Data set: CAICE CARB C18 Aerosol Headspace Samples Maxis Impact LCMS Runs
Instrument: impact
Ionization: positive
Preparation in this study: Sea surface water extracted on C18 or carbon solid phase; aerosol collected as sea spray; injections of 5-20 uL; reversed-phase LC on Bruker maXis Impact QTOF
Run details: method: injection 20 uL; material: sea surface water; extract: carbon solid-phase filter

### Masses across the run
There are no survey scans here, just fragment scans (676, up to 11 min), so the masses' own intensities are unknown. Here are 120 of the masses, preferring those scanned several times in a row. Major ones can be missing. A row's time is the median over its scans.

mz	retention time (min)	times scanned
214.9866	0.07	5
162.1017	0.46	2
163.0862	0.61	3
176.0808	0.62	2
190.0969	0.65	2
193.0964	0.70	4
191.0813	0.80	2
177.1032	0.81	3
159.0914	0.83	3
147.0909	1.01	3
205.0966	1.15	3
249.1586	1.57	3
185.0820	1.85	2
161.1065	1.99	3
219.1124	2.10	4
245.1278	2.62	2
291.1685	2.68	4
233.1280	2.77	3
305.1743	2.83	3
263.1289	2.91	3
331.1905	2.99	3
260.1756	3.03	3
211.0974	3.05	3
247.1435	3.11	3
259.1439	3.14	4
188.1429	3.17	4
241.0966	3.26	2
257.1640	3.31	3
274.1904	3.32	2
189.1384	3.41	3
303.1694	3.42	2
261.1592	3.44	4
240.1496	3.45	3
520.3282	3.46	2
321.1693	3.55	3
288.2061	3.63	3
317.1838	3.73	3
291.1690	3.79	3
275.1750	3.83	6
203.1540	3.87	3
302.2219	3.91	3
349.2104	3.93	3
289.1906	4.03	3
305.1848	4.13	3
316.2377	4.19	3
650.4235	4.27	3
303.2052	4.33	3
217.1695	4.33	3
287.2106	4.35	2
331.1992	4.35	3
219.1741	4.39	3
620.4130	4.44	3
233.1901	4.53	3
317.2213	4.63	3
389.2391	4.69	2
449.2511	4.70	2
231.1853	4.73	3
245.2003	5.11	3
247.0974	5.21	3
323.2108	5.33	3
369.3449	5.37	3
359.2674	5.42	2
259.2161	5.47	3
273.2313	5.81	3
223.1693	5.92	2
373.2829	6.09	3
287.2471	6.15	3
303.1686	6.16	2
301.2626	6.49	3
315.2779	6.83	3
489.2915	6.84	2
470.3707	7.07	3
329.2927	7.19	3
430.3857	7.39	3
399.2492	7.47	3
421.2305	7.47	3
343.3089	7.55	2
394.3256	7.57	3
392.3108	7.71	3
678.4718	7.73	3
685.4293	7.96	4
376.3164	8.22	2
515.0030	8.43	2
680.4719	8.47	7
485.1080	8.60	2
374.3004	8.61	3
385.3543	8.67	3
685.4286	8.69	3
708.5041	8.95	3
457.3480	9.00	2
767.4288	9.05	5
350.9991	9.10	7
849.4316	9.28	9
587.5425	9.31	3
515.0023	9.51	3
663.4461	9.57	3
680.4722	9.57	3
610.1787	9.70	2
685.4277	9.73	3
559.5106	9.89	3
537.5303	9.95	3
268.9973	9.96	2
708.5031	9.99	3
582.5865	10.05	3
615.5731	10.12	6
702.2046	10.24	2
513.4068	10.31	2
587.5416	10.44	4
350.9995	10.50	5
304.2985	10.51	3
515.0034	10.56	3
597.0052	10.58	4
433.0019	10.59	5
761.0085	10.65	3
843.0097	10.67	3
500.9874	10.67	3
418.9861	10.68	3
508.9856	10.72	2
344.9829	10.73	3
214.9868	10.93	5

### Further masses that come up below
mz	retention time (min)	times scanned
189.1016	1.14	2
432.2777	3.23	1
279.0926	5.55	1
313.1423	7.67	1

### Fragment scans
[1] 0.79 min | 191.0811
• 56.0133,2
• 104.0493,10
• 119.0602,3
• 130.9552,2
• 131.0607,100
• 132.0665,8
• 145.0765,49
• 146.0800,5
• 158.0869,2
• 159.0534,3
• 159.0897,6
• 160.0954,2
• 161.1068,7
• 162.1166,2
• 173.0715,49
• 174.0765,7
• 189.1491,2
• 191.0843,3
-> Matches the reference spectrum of Procodazole. Formula C10H10N2O2, ion [M+H]+, structure O=C(O)CCc1nc2ccccc2[nH]1.
Annotated peaks: 173.0715 = C10H9N2O+ (H2O lost); 145.0765 = C9H9N2+ (CH2O2 lost); 131.0607 = C8H7N2+ (piece *Cc1nc2ccccc2[nH]1); 119.0602 = C7H7N2+ (piece *c1nc2ccccc2[nH]1); 104.0493 = C7H6N+ (C3H5NO2 lost)

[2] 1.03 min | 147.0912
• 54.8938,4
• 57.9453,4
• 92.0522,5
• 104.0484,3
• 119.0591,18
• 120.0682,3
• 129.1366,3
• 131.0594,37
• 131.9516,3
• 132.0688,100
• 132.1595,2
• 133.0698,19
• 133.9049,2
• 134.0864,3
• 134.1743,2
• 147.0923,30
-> Tentatively 2-Ethylbenzimidazole, CCc1nc2ccccc2[nH]1 (C9H10N2, [M+H]+). Estimated probability 0.64.
Candidates for C9H10N2 [M+H]+, with the chance of each: 2-Ethylbenzimidazole, CCc1nc2ccccc2[nH]1, p=0.64; not listed, p=0.36
Annotated peaks: 147.0923 = precursor; 131.0594 = C8H7N2+ (CH4 lost); 119.0591 = C7H7N2+ (C2H4 lost)

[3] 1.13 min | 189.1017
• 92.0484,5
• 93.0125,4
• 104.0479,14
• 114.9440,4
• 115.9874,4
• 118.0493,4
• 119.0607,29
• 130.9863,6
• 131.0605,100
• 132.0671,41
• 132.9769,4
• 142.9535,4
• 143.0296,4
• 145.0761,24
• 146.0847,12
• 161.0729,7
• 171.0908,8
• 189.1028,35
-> Tentatively 4-(1H-benzimidazol-2-yl)butan-2-one, CC(=O)CCc1nc2ccccc2[nH]1 (C11H12N2O, [M+H]+). Estimated probability 0.59. Class: Benzimidazoles.
Candidates for C11H12N2O [M+H]+, with the chance of each: 4-(1H-benzimidazol-2-yl)butan-2-one, CC(=O)CCc1nc2ccccc2[nH]1, p=0.59; 3-methyl-3,4-dihydro-1H-[1,4]oxazino[4,3-a]benzimidazole, CC1Cn2c(nc3ccccc32)CO1, p=0.03; not listed, p=0.38
Annotated peaks: 189.1028 = precursor; 171.0908 = C11H11N2+ (H2O lost); 145.0761 = C9H9N2+ (C2H4O lost); 131.0605 = C8H7N2+ (C3H6O lost); 119.0607 = C7H7N2+ (C4H6O lost); 104.0479 = C7H6N+ (C4H7NO lost); 92.0484 = C6H6N+ (C5H7NO lost)

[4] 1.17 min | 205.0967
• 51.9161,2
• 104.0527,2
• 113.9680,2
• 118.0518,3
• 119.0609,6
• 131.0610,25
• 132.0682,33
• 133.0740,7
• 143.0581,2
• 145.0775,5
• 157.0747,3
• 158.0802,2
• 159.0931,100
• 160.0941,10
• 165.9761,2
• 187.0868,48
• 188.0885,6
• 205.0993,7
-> Tentatively 4-(1H-benzimidazol-2-yl)butanoic acid, O=C(O)CCCc1nc2ccccc2[nH]1 (C11H12N2O2, [M+H]+). Estimated probability 0.62.
Candidates for C11H12N2O2 [M+H]+, with the chance of each: 4-(1H-benzimidazol-2-yl)butanoic acid, O=C(O)CCCc1nc2ccccc2[nH]1, p=0.62; 4-(1H-pyrrolo[3,2-c]pyridin-4-yl)butanoic acid, O=C(O)CCCc1nccc2[nH]ccc12, p=0.09; not listed, p=0.29
Annotated peaks: 205.0993 = precursor; 187.0868 = C11H11N2O+ (H2O lost); 159.0931 = C10H11N2+ (CH2O2 lost); 145.0775 = C9H9N2+ (C2H4O2 lost); 131.0610 = C8H7N2+ (C3H6O2 lost); 119.0609 = C7H7N2+ (C4H6O2 lost)

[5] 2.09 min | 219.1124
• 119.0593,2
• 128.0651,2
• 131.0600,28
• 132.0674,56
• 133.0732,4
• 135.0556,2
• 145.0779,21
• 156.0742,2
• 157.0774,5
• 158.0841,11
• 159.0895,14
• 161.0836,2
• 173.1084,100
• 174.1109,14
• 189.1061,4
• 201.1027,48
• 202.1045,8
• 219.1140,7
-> Tentatively 5-(1H-benzimidazol-2-yl)pentanoic acid, O=C(O)CCCCc1nc2ccccc2[nH]1 (C12H14N2O2, [M+H]+). Estimated probability 0.54.
Candidates for C12H14N2O2 [M+H]+, with the chance of each: 5-(1H-benzimidazol-2-yl)pentanoic acid, O=C(O)CCCCc1nc2ccccc2[nH]1, p=0.54; 5-pyrazolo[1,5-a]pyridin-2-ylpentanoic acid, O=C(O)CCCCc1cc2ccccn2n1, p=0.03; not listed, p=0.43
Annotated peaks: 219.1140 = precursor; 201.1027 = C12H13N2O+ (H2O lost); 173.1084 = C11H13N2+ (CH2O2 lost); 157.0774 = C10H9N2+ (C2H6O2 lost); 145.0779 = C9H9N2+ (C3H6O2 lost); 131.0600 = C8H7N2+ (C4H8O2 lost)

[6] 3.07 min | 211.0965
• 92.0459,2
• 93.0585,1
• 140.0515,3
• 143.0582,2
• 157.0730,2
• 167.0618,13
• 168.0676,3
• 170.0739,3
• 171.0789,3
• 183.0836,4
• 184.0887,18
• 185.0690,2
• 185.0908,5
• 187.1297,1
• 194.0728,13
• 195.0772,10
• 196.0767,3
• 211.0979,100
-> [M+H]+ of C12H10N4; a weak lead is 2,3-Phenazinediamine, Nc1cc2nc3ccccc3nc2cc1N or something close to it. Estimated probability 0.56.
Candidates for C12H10N4 [M+H]+, with the chance of each: 2,3-Phenazinediamine, Nc1cc2nc3ccccc3nc2cc1N, p=0.47; phenazine-2,8-diamine, Nc1ccc2nc3ccc(N)cc3nc2c1, p=0.05; phenazine-2,7-diamine, Nc1ccc2nc3cc(N)ccc3nc2c1, p=0.05; phenazine-1,3-diamine, Nc1cc(N)c2nc3ccccc3nc2c1, p=0.03; not listed, p=0.40
Annotated peaks: 211.0979 = precursor; 194.0728 = C12H8N3+ (NH3 lost); 184.0887 = C11H10N3+ (HCN lost); 167.0618 = C11H7N2+ (CH4N2 lost)

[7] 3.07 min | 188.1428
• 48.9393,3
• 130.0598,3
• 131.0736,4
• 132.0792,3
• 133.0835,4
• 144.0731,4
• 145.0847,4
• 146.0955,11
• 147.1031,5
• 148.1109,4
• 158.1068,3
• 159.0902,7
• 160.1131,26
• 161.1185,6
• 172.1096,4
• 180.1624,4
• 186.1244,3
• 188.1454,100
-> C13H18N+; most likely C13H17N as [M+H]+. No structure assigned. Estimated probability 0.88.
Candidates for C13H17N [M+H]+, with the chance of each: 1,2,3,4,5,6,7,8-octahydroacridine, c1c2c(nc3c1CCCC3)CCCC2, p=0.35; 2-(cyclohexen-1-yl)-6-methylaniline, Cc1cccc(C2=CCCCC2)c1N, p=0.05; C1=CCCc2cccnc2CCCC1 (in silico), p=0.04; 7-methyl-1-azatricyclo[7.3.1.05,13]trideca-5,7,9(13)-triene, Cc1cc2c3c(c1)CCCN3CCC2, p=0.04; not listed, p=0.52
Annotated peaks: 188.1454 = precursor; 160.1131 = C11H14N+ (C2H4 lost); 148.1109 = C10H14N+ (C3H4 lost); 146.0955 = C10H12N+ (C3H6 lost); 132.0792 = C9H10N+ (C4H8 lost)

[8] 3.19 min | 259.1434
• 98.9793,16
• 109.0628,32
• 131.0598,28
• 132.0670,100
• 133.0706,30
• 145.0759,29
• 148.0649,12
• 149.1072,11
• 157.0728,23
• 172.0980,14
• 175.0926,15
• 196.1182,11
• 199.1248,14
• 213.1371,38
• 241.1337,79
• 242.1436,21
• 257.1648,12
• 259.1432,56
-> C15H19N2O2+; most likely C15H18N2O2 as [M+H]+. No structure assigned. Estimated probability 0.82.
Annotated peaks: 259.1432 = precursor; 241.1337 = C15H17N2O+ (H2O lost); 213.1371 = C14H17N2+ (CH2O2 lost); 199.1248 = C13H15N2+ (C2H4O2 lost); 149.1072 = C9H13N2+; 145.0759 = C9H9N2+; 131.0598 = C8H7N2+

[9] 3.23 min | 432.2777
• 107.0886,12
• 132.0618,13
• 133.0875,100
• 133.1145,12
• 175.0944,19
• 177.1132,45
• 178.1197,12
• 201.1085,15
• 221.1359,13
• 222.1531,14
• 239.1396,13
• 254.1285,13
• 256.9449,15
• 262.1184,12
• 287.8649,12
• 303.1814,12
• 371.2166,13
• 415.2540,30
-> Likely Nonaethylene glycol, OCCOCCOCCOCCOCCOCCOCCOCCOCCO (C18H38O10, [M+NH4]+). Estimated probability 0.85. Class: Organooxygen compounds. A better scan would help confirm this.
Candidates for C18H38O10 [M+NH4]+, with the chance of each: Nonaethylene glycol, OCCOCCOCCOCCOCCOCCOCCOCCOCCO, p=0.85; not listed, p=0.15
Annotated peaks: 415.2540 = C18H39O10+ (NH3 lost); 303.1814 = C15H27O6+; 221.1359 = C10H21O5+ (piece *CCOCCOCCOCCOCCO); 177.1132 = C8H17O4+ (piece *CCOCCOCCOCCO); 175.0944 = C8H15O4+; 133.0875 = C6H13O3+ (piece *CCOCCOCCO)

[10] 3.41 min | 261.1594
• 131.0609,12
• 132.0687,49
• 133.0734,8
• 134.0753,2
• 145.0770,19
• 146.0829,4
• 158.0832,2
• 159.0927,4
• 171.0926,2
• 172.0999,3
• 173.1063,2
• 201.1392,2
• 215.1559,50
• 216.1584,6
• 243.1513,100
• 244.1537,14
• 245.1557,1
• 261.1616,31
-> C15H21N2O2+; most likely C15H20N2O2 as [M+H]+. No structure assigned. Estimated probability 1.00.
Candidates for C15H20N2O2 [M+H]+, with the chance of each: O=C(O)CCCCCCCc1nc2ccccc2[nH]1 (in silico), p=0.21; not listed, p=0.79
Annotated peaks: 261.1616 = precursor; 243.1513 = C15H19N2O+ (H2O lost); 215.1559 = C14H19N2+ (CH2O2 lost); 145.0770 = C9H9N2+; 131.0609 = C8H7N2+

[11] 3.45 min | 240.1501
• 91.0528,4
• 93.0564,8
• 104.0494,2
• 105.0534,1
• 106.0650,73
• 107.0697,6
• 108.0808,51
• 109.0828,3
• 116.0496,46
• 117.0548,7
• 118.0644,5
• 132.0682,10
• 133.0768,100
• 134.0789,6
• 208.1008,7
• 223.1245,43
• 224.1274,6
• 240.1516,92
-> Putatively Ditolylguanidine (C15H17N3, [M+H]+): Cc1ccccc1N=C(N)Nc1ccccc1C.
Annotated peaks: 240.1516 = precursor; 223.1245 = C15H15N2+ (NH3 lost); 133.0768 = C8H9N2+ (piece *C(N)=Nc1ccccc1C); 118.0644 = C8H8N+; 116.0496 = C8H6N+; 108.0808 = C7H10N+ (piece *Nc1ccccc1C); 106.0650 = C7H8N+ (piece *Nc1ccccc1C); 91.0528 = C7H7+ (piece *c1ccccc1C)

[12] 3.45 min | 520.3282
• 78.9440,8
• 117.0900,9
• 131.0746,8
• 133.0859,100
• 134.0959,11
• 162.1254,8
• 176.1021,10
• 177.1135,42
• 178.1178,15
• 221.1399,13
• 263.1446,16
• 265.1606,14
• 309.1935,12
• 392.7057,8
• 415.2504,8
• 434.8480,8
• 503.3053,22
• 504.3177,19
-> Likely undecaethylene glycol, OCCOCCOCCOCCOCCOCCOCCOCCOCCOCCOCCO (C22H46O12, [M+NH4]+). Estimated probability 0.83.
Candidates for C22H46O12 [M+NH4]+, with the chance of each: undecaethylene glycol, OCCOCCOCCOCCOCCOCCOCCOCCOCCOCCOCCO, p=0.83; not listed, p=0.17
Annotated peaks: 503.3053 = C22H47O12+ (NH3 lost); 415.2504 = C18H39O10+ (piece *OCCOCCOCCOCCOCCOCCOCCOCCOCCO); 265.1606 = C19H21O+; 263.1446 = C19H19O+; 221.1399 = C10H21O5+ (piece *CCOCCOCCOCCOCCO); 177.1135 = C8H17O4+ (piece *CCOCCOCCOCCO); 133.0859 = C6H13O3+ (piece *CCOCCOCCO); 117.0900 = C6H13O2+

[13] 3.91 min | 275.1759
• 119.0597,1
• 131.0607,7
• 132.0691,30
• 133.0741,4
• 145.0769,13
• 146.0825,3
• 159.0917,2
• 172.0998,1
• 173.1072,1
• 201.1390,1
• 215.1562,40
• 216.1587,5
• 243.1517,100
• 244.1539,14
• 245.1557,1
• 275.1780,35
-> C16H23N2O2+; most likely C16H22N2O2 as [M+H]+. No structure assigned. Estimated probability 0.99.
Candidates for C16H22N2O2 [M+H]+, with the chance of each: COC(=O)CCCCCCCc1nc2ccccc2[nH]1 (in silico), p=0.22; not listed, p=0.78
Annotated peaks: 275.1780 = precursor; 243.1517 = C15H19N2O+ (CH4O lost); 215.1562 = C14H19N2+ (C2H4O2 lost); 145.0769 = C9H9N2+; 131.0607 = C8H7N2+

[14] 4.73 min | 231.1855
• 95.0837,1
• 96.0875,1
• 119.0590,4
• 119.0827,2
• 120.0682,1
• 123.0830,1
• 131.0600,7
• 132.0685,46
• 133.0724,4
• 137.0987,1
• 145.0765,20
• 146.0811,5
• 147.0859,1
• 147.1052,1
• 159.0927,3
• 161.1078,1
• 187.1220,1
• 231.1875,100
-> Tentatively 2-octyl-1H-benzimidazole, CCCCCCCCc1nc2ccccc2[nH]1 (C15H22N2, [M+H]+). Estimated probability 0.68. Class: Benzimidazoles.
Candidates for C15H22N2 [M+H]+, with the chance of each: 2-octyl-1H-benzimidazole, CCCCCCCCc1nc2ccccc2[nH]1, p=0.68; not listed, p=0.32
Annotated peaks: 231.1875 = precursor; 159.0927 = C10H11N2+ (C5H12 lost); 145.0765 = C9H9N2+ (C6H14 lost); 131.0600 = C8H7N2+; 119.0590 = C7H7N2+

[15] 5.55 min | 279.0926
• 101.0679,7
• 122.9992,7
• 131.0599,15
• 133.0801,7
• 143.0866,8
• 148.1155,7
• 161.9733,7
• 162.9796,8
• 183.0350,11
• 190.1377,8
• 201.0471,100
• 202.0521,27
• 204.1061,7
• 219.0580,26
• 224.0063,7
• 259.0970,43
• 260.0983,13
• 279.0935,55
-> Tentatively Triphenylphosphine oxide, O=P(c1ccccc1)(c1ccccc1)c1ccccc1 (C18H15OP, [M+H]+).

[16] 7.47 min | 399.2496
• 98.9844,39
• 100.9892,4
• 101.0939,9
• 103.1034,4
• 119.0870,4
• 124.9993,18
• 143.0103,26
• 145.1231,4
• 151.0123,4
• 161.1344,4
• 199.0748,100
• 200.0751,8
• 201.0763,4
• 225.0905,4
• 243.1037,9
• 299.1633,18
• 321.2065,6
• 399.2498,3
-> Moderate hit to Tri(butoxyethyl)phosphate, CCCCOCCOP(=O)(OCCOCCCC)OCCOCCCC; C18H39O7P as [M+H]+. The formula is firmer than the structure.
Annotated peaks: 399.2498 = precursor; 299.1633 = C12H28O6P+; 225.0905 = C8H18O5P+; 143.0103 = C2H8O5P+; 124.9993 = C2H6O4P+

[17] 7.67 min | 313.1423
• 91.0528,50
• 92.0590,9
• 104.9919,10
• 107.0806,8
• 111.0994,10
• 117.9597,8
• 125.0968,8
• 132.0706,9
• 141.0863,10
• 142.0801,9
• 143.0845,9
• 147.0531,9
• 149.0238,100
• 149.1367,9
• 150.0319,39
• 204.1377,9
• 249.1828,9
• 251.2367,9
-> [M+H]+ of C19H20O4; a weak lead is Benzyl butyl phthalate, CCCCOC(=O)c1ccccc1C(=O)OCc1ccccc1 or something close to it. Estimated probability 0.57.
Annotated peaks: 149.0238 = C8H5O3+; 143.0845 = C11H11+; 125.0968 = C8H13O+; 91.0528 = C7H7+

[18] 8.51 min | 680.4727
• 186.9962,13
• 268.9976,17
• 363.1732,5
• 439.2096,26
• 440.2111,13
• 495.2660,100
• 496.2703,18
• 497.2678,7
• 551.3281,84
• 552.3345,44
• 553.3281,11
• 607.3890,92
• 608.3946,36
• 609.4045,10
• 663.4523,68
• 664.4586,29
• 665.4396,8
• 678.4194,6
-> Likely Tris(2,4-di-tert-butylphenyl)phosphate, CC(C)(C)c1ccc(OP(=O)(Oc2ccc(C(C)(C)C)cc2C(C)(C)C)Oc2ccc(C(C)(C)C)cc2C(C)(C)C)c(C(C)(C)C)c1 (C42H63O4P, [M+NH4]+). Estimated probability 0.78. Class: Organic phosphoric acids and derivatives.
Candidates for C42H63O4P [M+NH4]+, with the chance of each: Tris(2,4-di-tert-butylphenyl)phosphate, CC(C)(C)c1ccc(OP(=O)(Oc2ccc(C(C)(C)C)cc2C(C)(C)C)Oc2ccc(C(C)(C)C)cc2C(C)(C)C)c(C(C)(C)C)c1, p=0.78; not listed, p=0.22
Annotated peaks: 663.4523 = C42H64O4P+ (NH3 lost); 609.4045 = C38H58O4P+ (C4H9N lost); 607.3890 = C38H56O4P+ (C4H11N lost); 551.3281 = C34H48O4P+; 495.2660 = C30H40O4P+

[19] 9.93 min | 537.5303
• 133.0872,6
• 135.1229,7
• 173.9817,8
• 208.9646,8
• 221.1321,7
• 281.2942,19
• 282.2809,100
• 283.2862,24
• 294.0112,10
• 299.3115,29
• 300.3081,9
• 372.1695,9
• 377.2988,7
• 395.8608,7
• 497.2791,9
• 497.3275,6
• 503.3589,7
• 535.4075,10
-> [M+H]+ of C34H68N2O2; a weak lead is N-[2-(hexadecanoylamino)ethyl]hexadecanamide, CCCCCCCCCCCCCCCC(=O)NCCNC(=O)CCCCCCCCCCCCCCC or something close to it. A better scan would help confirm this. Estimated probability 0.70.
Annotated peaks: 282.2809 = C18H36NO+; 281.2942 = C18H37N2+

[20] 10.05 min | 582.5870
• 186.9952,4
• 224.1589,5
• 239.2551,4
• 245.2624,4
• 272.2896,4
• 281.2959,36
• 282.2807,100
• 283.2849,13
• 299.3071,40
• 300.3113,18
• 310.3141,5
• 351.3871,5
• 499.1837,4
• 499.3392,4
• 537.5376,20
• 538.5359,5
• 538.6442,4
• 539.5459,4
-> [M+NH4]+ of C36H72N2O2; probably N-[2-(hexadecanoylamino)ethyl]octadecanamide, CCCCCCCCCCCCCCCCCC(=O)NCCNC(=O)CCCCCCCCCCCCCCC or a near isomer. Estimated probability 0.70.
Annotated peaks: 539.5459 = C34H71N2O2+ (C2H5N lost); 538.5359 = C33H68N3O2+ (C3H8 lost); 537.5376 = C34H69N2O2+ (C2H7N lost); 310.3141 = C20H40NO+; 299.3071 = C18H39N2O+; 282.2807 = C18H36NO+; 281.2959 = C18H37N2+

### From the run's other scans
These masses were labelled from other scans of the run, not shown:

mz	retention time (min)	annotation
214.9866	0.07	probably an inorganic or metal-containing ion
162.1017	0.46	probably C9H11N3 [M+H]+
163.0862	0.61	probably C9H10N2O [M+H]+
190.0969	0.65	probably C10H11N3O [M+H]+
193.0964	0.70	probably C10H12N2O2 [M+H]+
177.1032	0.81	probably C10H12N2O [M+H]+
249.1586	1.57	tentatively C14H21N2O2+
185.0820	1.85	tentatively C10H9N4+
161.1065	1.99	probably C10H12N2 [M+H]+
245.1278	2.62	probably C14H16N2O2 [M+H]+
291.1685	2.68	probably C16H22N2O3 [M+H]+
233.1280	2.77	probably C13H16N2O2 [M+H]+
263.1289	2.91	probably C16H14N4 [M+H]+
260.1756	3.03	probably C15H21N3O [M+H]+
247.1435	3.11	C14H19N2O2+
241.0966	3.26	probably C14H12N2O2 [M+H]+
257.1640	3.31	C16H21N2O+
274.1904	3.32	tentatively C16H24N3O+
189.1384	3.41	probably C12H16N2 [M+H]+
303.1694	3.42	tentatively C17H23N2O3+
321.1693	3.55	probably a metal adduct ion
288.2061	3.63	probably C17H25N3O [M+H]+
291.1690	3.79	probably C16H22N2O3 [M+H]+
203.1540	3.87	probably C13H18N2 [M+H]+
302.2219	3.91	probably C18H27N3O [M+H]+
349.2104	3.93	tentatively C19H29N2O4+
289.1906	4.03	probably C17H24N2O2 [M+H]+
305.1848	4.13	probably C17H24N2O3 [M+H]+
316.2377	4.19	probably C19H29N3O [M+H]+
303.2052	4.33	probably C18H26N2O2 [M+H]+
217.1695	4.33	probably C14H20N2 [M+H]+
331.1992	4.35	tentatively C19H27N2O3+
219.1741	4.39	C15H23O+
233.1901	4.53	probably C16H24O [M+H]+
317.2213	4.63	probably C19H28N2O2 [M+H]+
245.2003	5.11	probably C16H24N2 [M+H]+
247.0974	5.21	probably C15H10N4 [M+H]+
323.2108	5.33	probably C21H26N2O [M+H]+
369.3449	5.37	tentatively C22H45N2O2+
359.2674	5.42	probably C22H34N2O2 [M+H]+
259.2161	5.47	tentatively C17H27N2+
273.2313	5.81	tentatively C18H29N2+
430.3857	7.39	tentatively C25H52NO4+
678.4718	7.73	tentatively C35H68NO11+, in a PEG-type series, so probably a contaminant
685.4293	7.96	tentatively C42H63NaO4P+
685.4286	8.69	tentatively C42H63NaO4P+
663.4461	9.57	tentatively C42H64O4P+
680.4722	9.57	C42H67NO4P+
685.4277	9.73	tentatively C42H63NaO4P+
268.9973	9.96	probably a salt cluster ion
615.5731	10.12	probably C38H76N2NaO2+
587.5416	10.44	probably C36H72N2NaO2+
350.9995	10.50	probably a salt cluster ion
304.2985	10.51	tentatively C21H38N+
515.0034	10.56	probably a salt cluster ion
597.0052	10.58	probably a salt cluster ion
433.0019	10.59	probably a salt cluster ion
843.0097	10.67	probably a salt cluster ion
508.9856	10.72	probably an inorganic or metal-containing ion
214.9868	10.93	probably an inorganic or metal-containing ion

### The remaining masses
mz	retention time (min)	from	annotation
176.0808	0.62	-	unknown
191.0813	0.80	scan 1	putatively Procodazole, C10H10N2O2 [M+H]+
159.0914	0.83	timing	probably [M+H-H2O]+ of the molecule that gives 177.1032 (C10H12N2O)
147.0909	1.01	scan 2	tentatively 2-Ethylbenzimidazole, C9H10N2 [M+H]+
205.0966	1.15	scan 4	tentatively 4-(1H-benzimidazol-2-yl)butanoic acid, C11H12N2O2 [M+H]+
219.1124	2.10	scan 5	tentatively 5-(1H-benzimidazol-2-yl)pentanoic acid, C12H14N2O2 [M+H]+
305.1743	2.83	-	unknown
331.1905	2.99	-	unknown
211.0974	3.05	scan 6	tentatively 2,3-Phenazinediamine or an isomer, C12H10N4 [M+H]+
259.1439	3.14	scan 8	probably C15H18N2O2 [M+H]+
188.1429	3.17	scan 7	probably C13H17N [M+H]+
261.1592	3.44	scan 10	probably C15H20N2O2 [M+H]+
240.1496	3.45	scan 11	putatively Ditolylguanidine, C15H17N3 [M+H]+, usually a lab contaminant
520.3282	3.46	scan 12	likely undecaethylene glycol, C22H46O12 [M+NH4]+, usually a lab contaminant
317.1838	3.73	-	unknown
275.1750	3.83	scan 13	probably C16H22N2O2 [M+H]+
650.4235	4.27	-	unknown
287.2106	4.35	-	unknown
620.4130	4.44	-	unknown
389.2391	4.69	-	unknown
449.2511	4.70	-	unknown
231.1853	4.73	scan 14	tentatively 2-octyl-1H-benzimidazole, C15H22N2 [M+H]+
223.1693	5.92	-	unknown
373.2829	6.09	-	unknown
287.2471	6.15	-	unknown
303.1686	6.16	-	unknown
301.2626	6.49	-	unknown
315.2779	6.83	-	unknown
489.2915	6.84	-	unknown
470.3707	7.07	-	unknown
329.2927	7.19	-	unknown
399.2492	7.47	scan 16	tentatively Tri(butoxyethyl)phosphate or an isomer, C18H39O7P [M+H]+, usually a lab contaminant
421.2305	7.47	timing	probably [M+Na]+ of the molecule that gives 399.2492 (tentatively Tri(butoxyethyl)phosphate or an isomer), usually a lab contaminant
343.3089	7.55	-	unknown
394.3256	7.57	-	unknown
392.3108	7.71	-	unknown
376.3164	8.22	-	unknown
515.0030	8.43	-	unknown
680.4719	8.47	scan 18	likely Tris(2,4-di-tert-butylphenyl)phosphate, C42H63O4P [M+NH4]+, usually a lab contaminant
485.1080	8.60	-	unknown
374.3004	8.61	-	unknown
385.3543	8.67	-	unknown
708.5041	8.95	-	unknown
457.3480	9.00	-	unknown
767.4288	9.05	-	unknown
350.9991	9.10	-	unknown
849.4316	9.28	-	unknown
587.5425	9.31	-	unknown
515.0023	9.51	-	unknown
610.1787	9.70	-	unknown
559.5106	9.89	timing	probably [M+Na]+ of the molecule that gives 537.5303 (tentatively N-[2-(hexadecanoylamino)ethyl]hexadecanamide or an isomer), usually a lab contaminant
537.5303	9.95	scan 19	tentatively N-[2-(hexadecanoylamino)ethyl]hexadecanamide or an isomer, C34H68N2O2 [M+H]+, usually a lab contaminant
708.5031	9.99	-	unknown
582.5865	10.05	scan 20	likely N-[2-(hexadecanoylamino)ethyl]octadecanamide or an isomer, C36H72N2O2 [M+NH4]+, usually a lab contaminant
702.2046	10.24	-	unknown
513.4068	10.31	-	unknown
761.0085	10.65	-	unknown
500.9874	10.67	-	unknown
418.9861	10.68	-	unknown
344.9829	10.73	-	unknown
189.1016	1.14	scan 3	tentatively 4-(1H-benzimidazol-2-yl)butan-2-one, C11H12N2O [M+H]+
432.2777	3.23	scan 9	likely Nonaethylene glycol, C18H38O10 [M+NH4]+, usually a lab contaminant
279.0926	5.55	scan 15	tentatively Triphenylphosphine oxide, C18H15OP [M+H]+, usually a lab contaminant
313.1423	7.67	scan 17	tentatively Benzyl butyl phthalate or an isomer, C19H20O4 [M+H]+, usually a lab contaminant

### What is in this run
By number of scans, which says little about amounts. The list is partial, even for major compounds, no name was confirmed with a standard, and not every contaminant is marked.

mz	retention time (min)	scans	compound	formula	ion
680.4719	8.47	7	likely Tris(2,4-di-tert-butylphenyl)phosphate, usually a lab contaminant	C42H63O4P	[M+NH4]+
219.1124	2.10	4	tentatively 5-(1H-benzimidazol-2-yl)pentanoic acid	C12H14N2O2	[M+H]+
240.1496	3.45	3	putatively Ditolylguanidine, usually a lab contaminant	C15H17N3	[M+H]+
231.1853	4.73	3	tentatively 2-octyl-1H-benzimidazole	C15H22N2	[M+H]+
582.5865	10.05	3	likely N-[2-(hexadecanoylamino)ethyl]octadecanamide or an isomer, usually a lab contaminant	C36H72N2O2	[M+NH4]+
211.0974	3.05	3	tentatively 2,3-Phenazinediamine or an isomer	C12H10N4	[M+H]+
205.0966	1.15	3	tentatively 4-(1H-benzimidazol-2-yl)butanoic acid	C11H12N2O2	[M+H]+
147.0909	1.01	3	tentatively 2-Ethylbenzimidazole	C9H10N2	[M+H]+
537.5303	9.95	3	tentatively N-[2-(hexadecanoylamino)ethyl]hexadecanamide or an isomer, usually a lab contaminant	C34H68N2O2	[M+H]+
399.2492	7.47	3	tentatively Tri(butoxyethyl)phosphate or an isomer, usually a lab contaminant	C18H39O7P	[M+H]+
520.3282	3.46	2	likely undecaethylene glycol, usually a lab contaminant	C22H46O12	[M+NH4]+
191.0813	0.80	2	putatively Procodazole	C10H10N2O2	[M+H]+
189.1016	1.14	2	tentatively 4-(1H-benzimidazol-2-yl)butan-2-one	C11H12N2O	[M+H]+
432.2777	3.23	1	likely Nonaethylene glycol, usually a lab contaminant	C18H38O10	[M+NH4]+
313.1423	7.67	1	tentatively Benzyl butyl phthalate or an isomer, usually a lab contaminant	C19H20O4	[M+H]+
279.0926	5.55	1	tentatively Triphenylphosphine oxide, usually a lab contaminant	C18H15OP	[M+H]+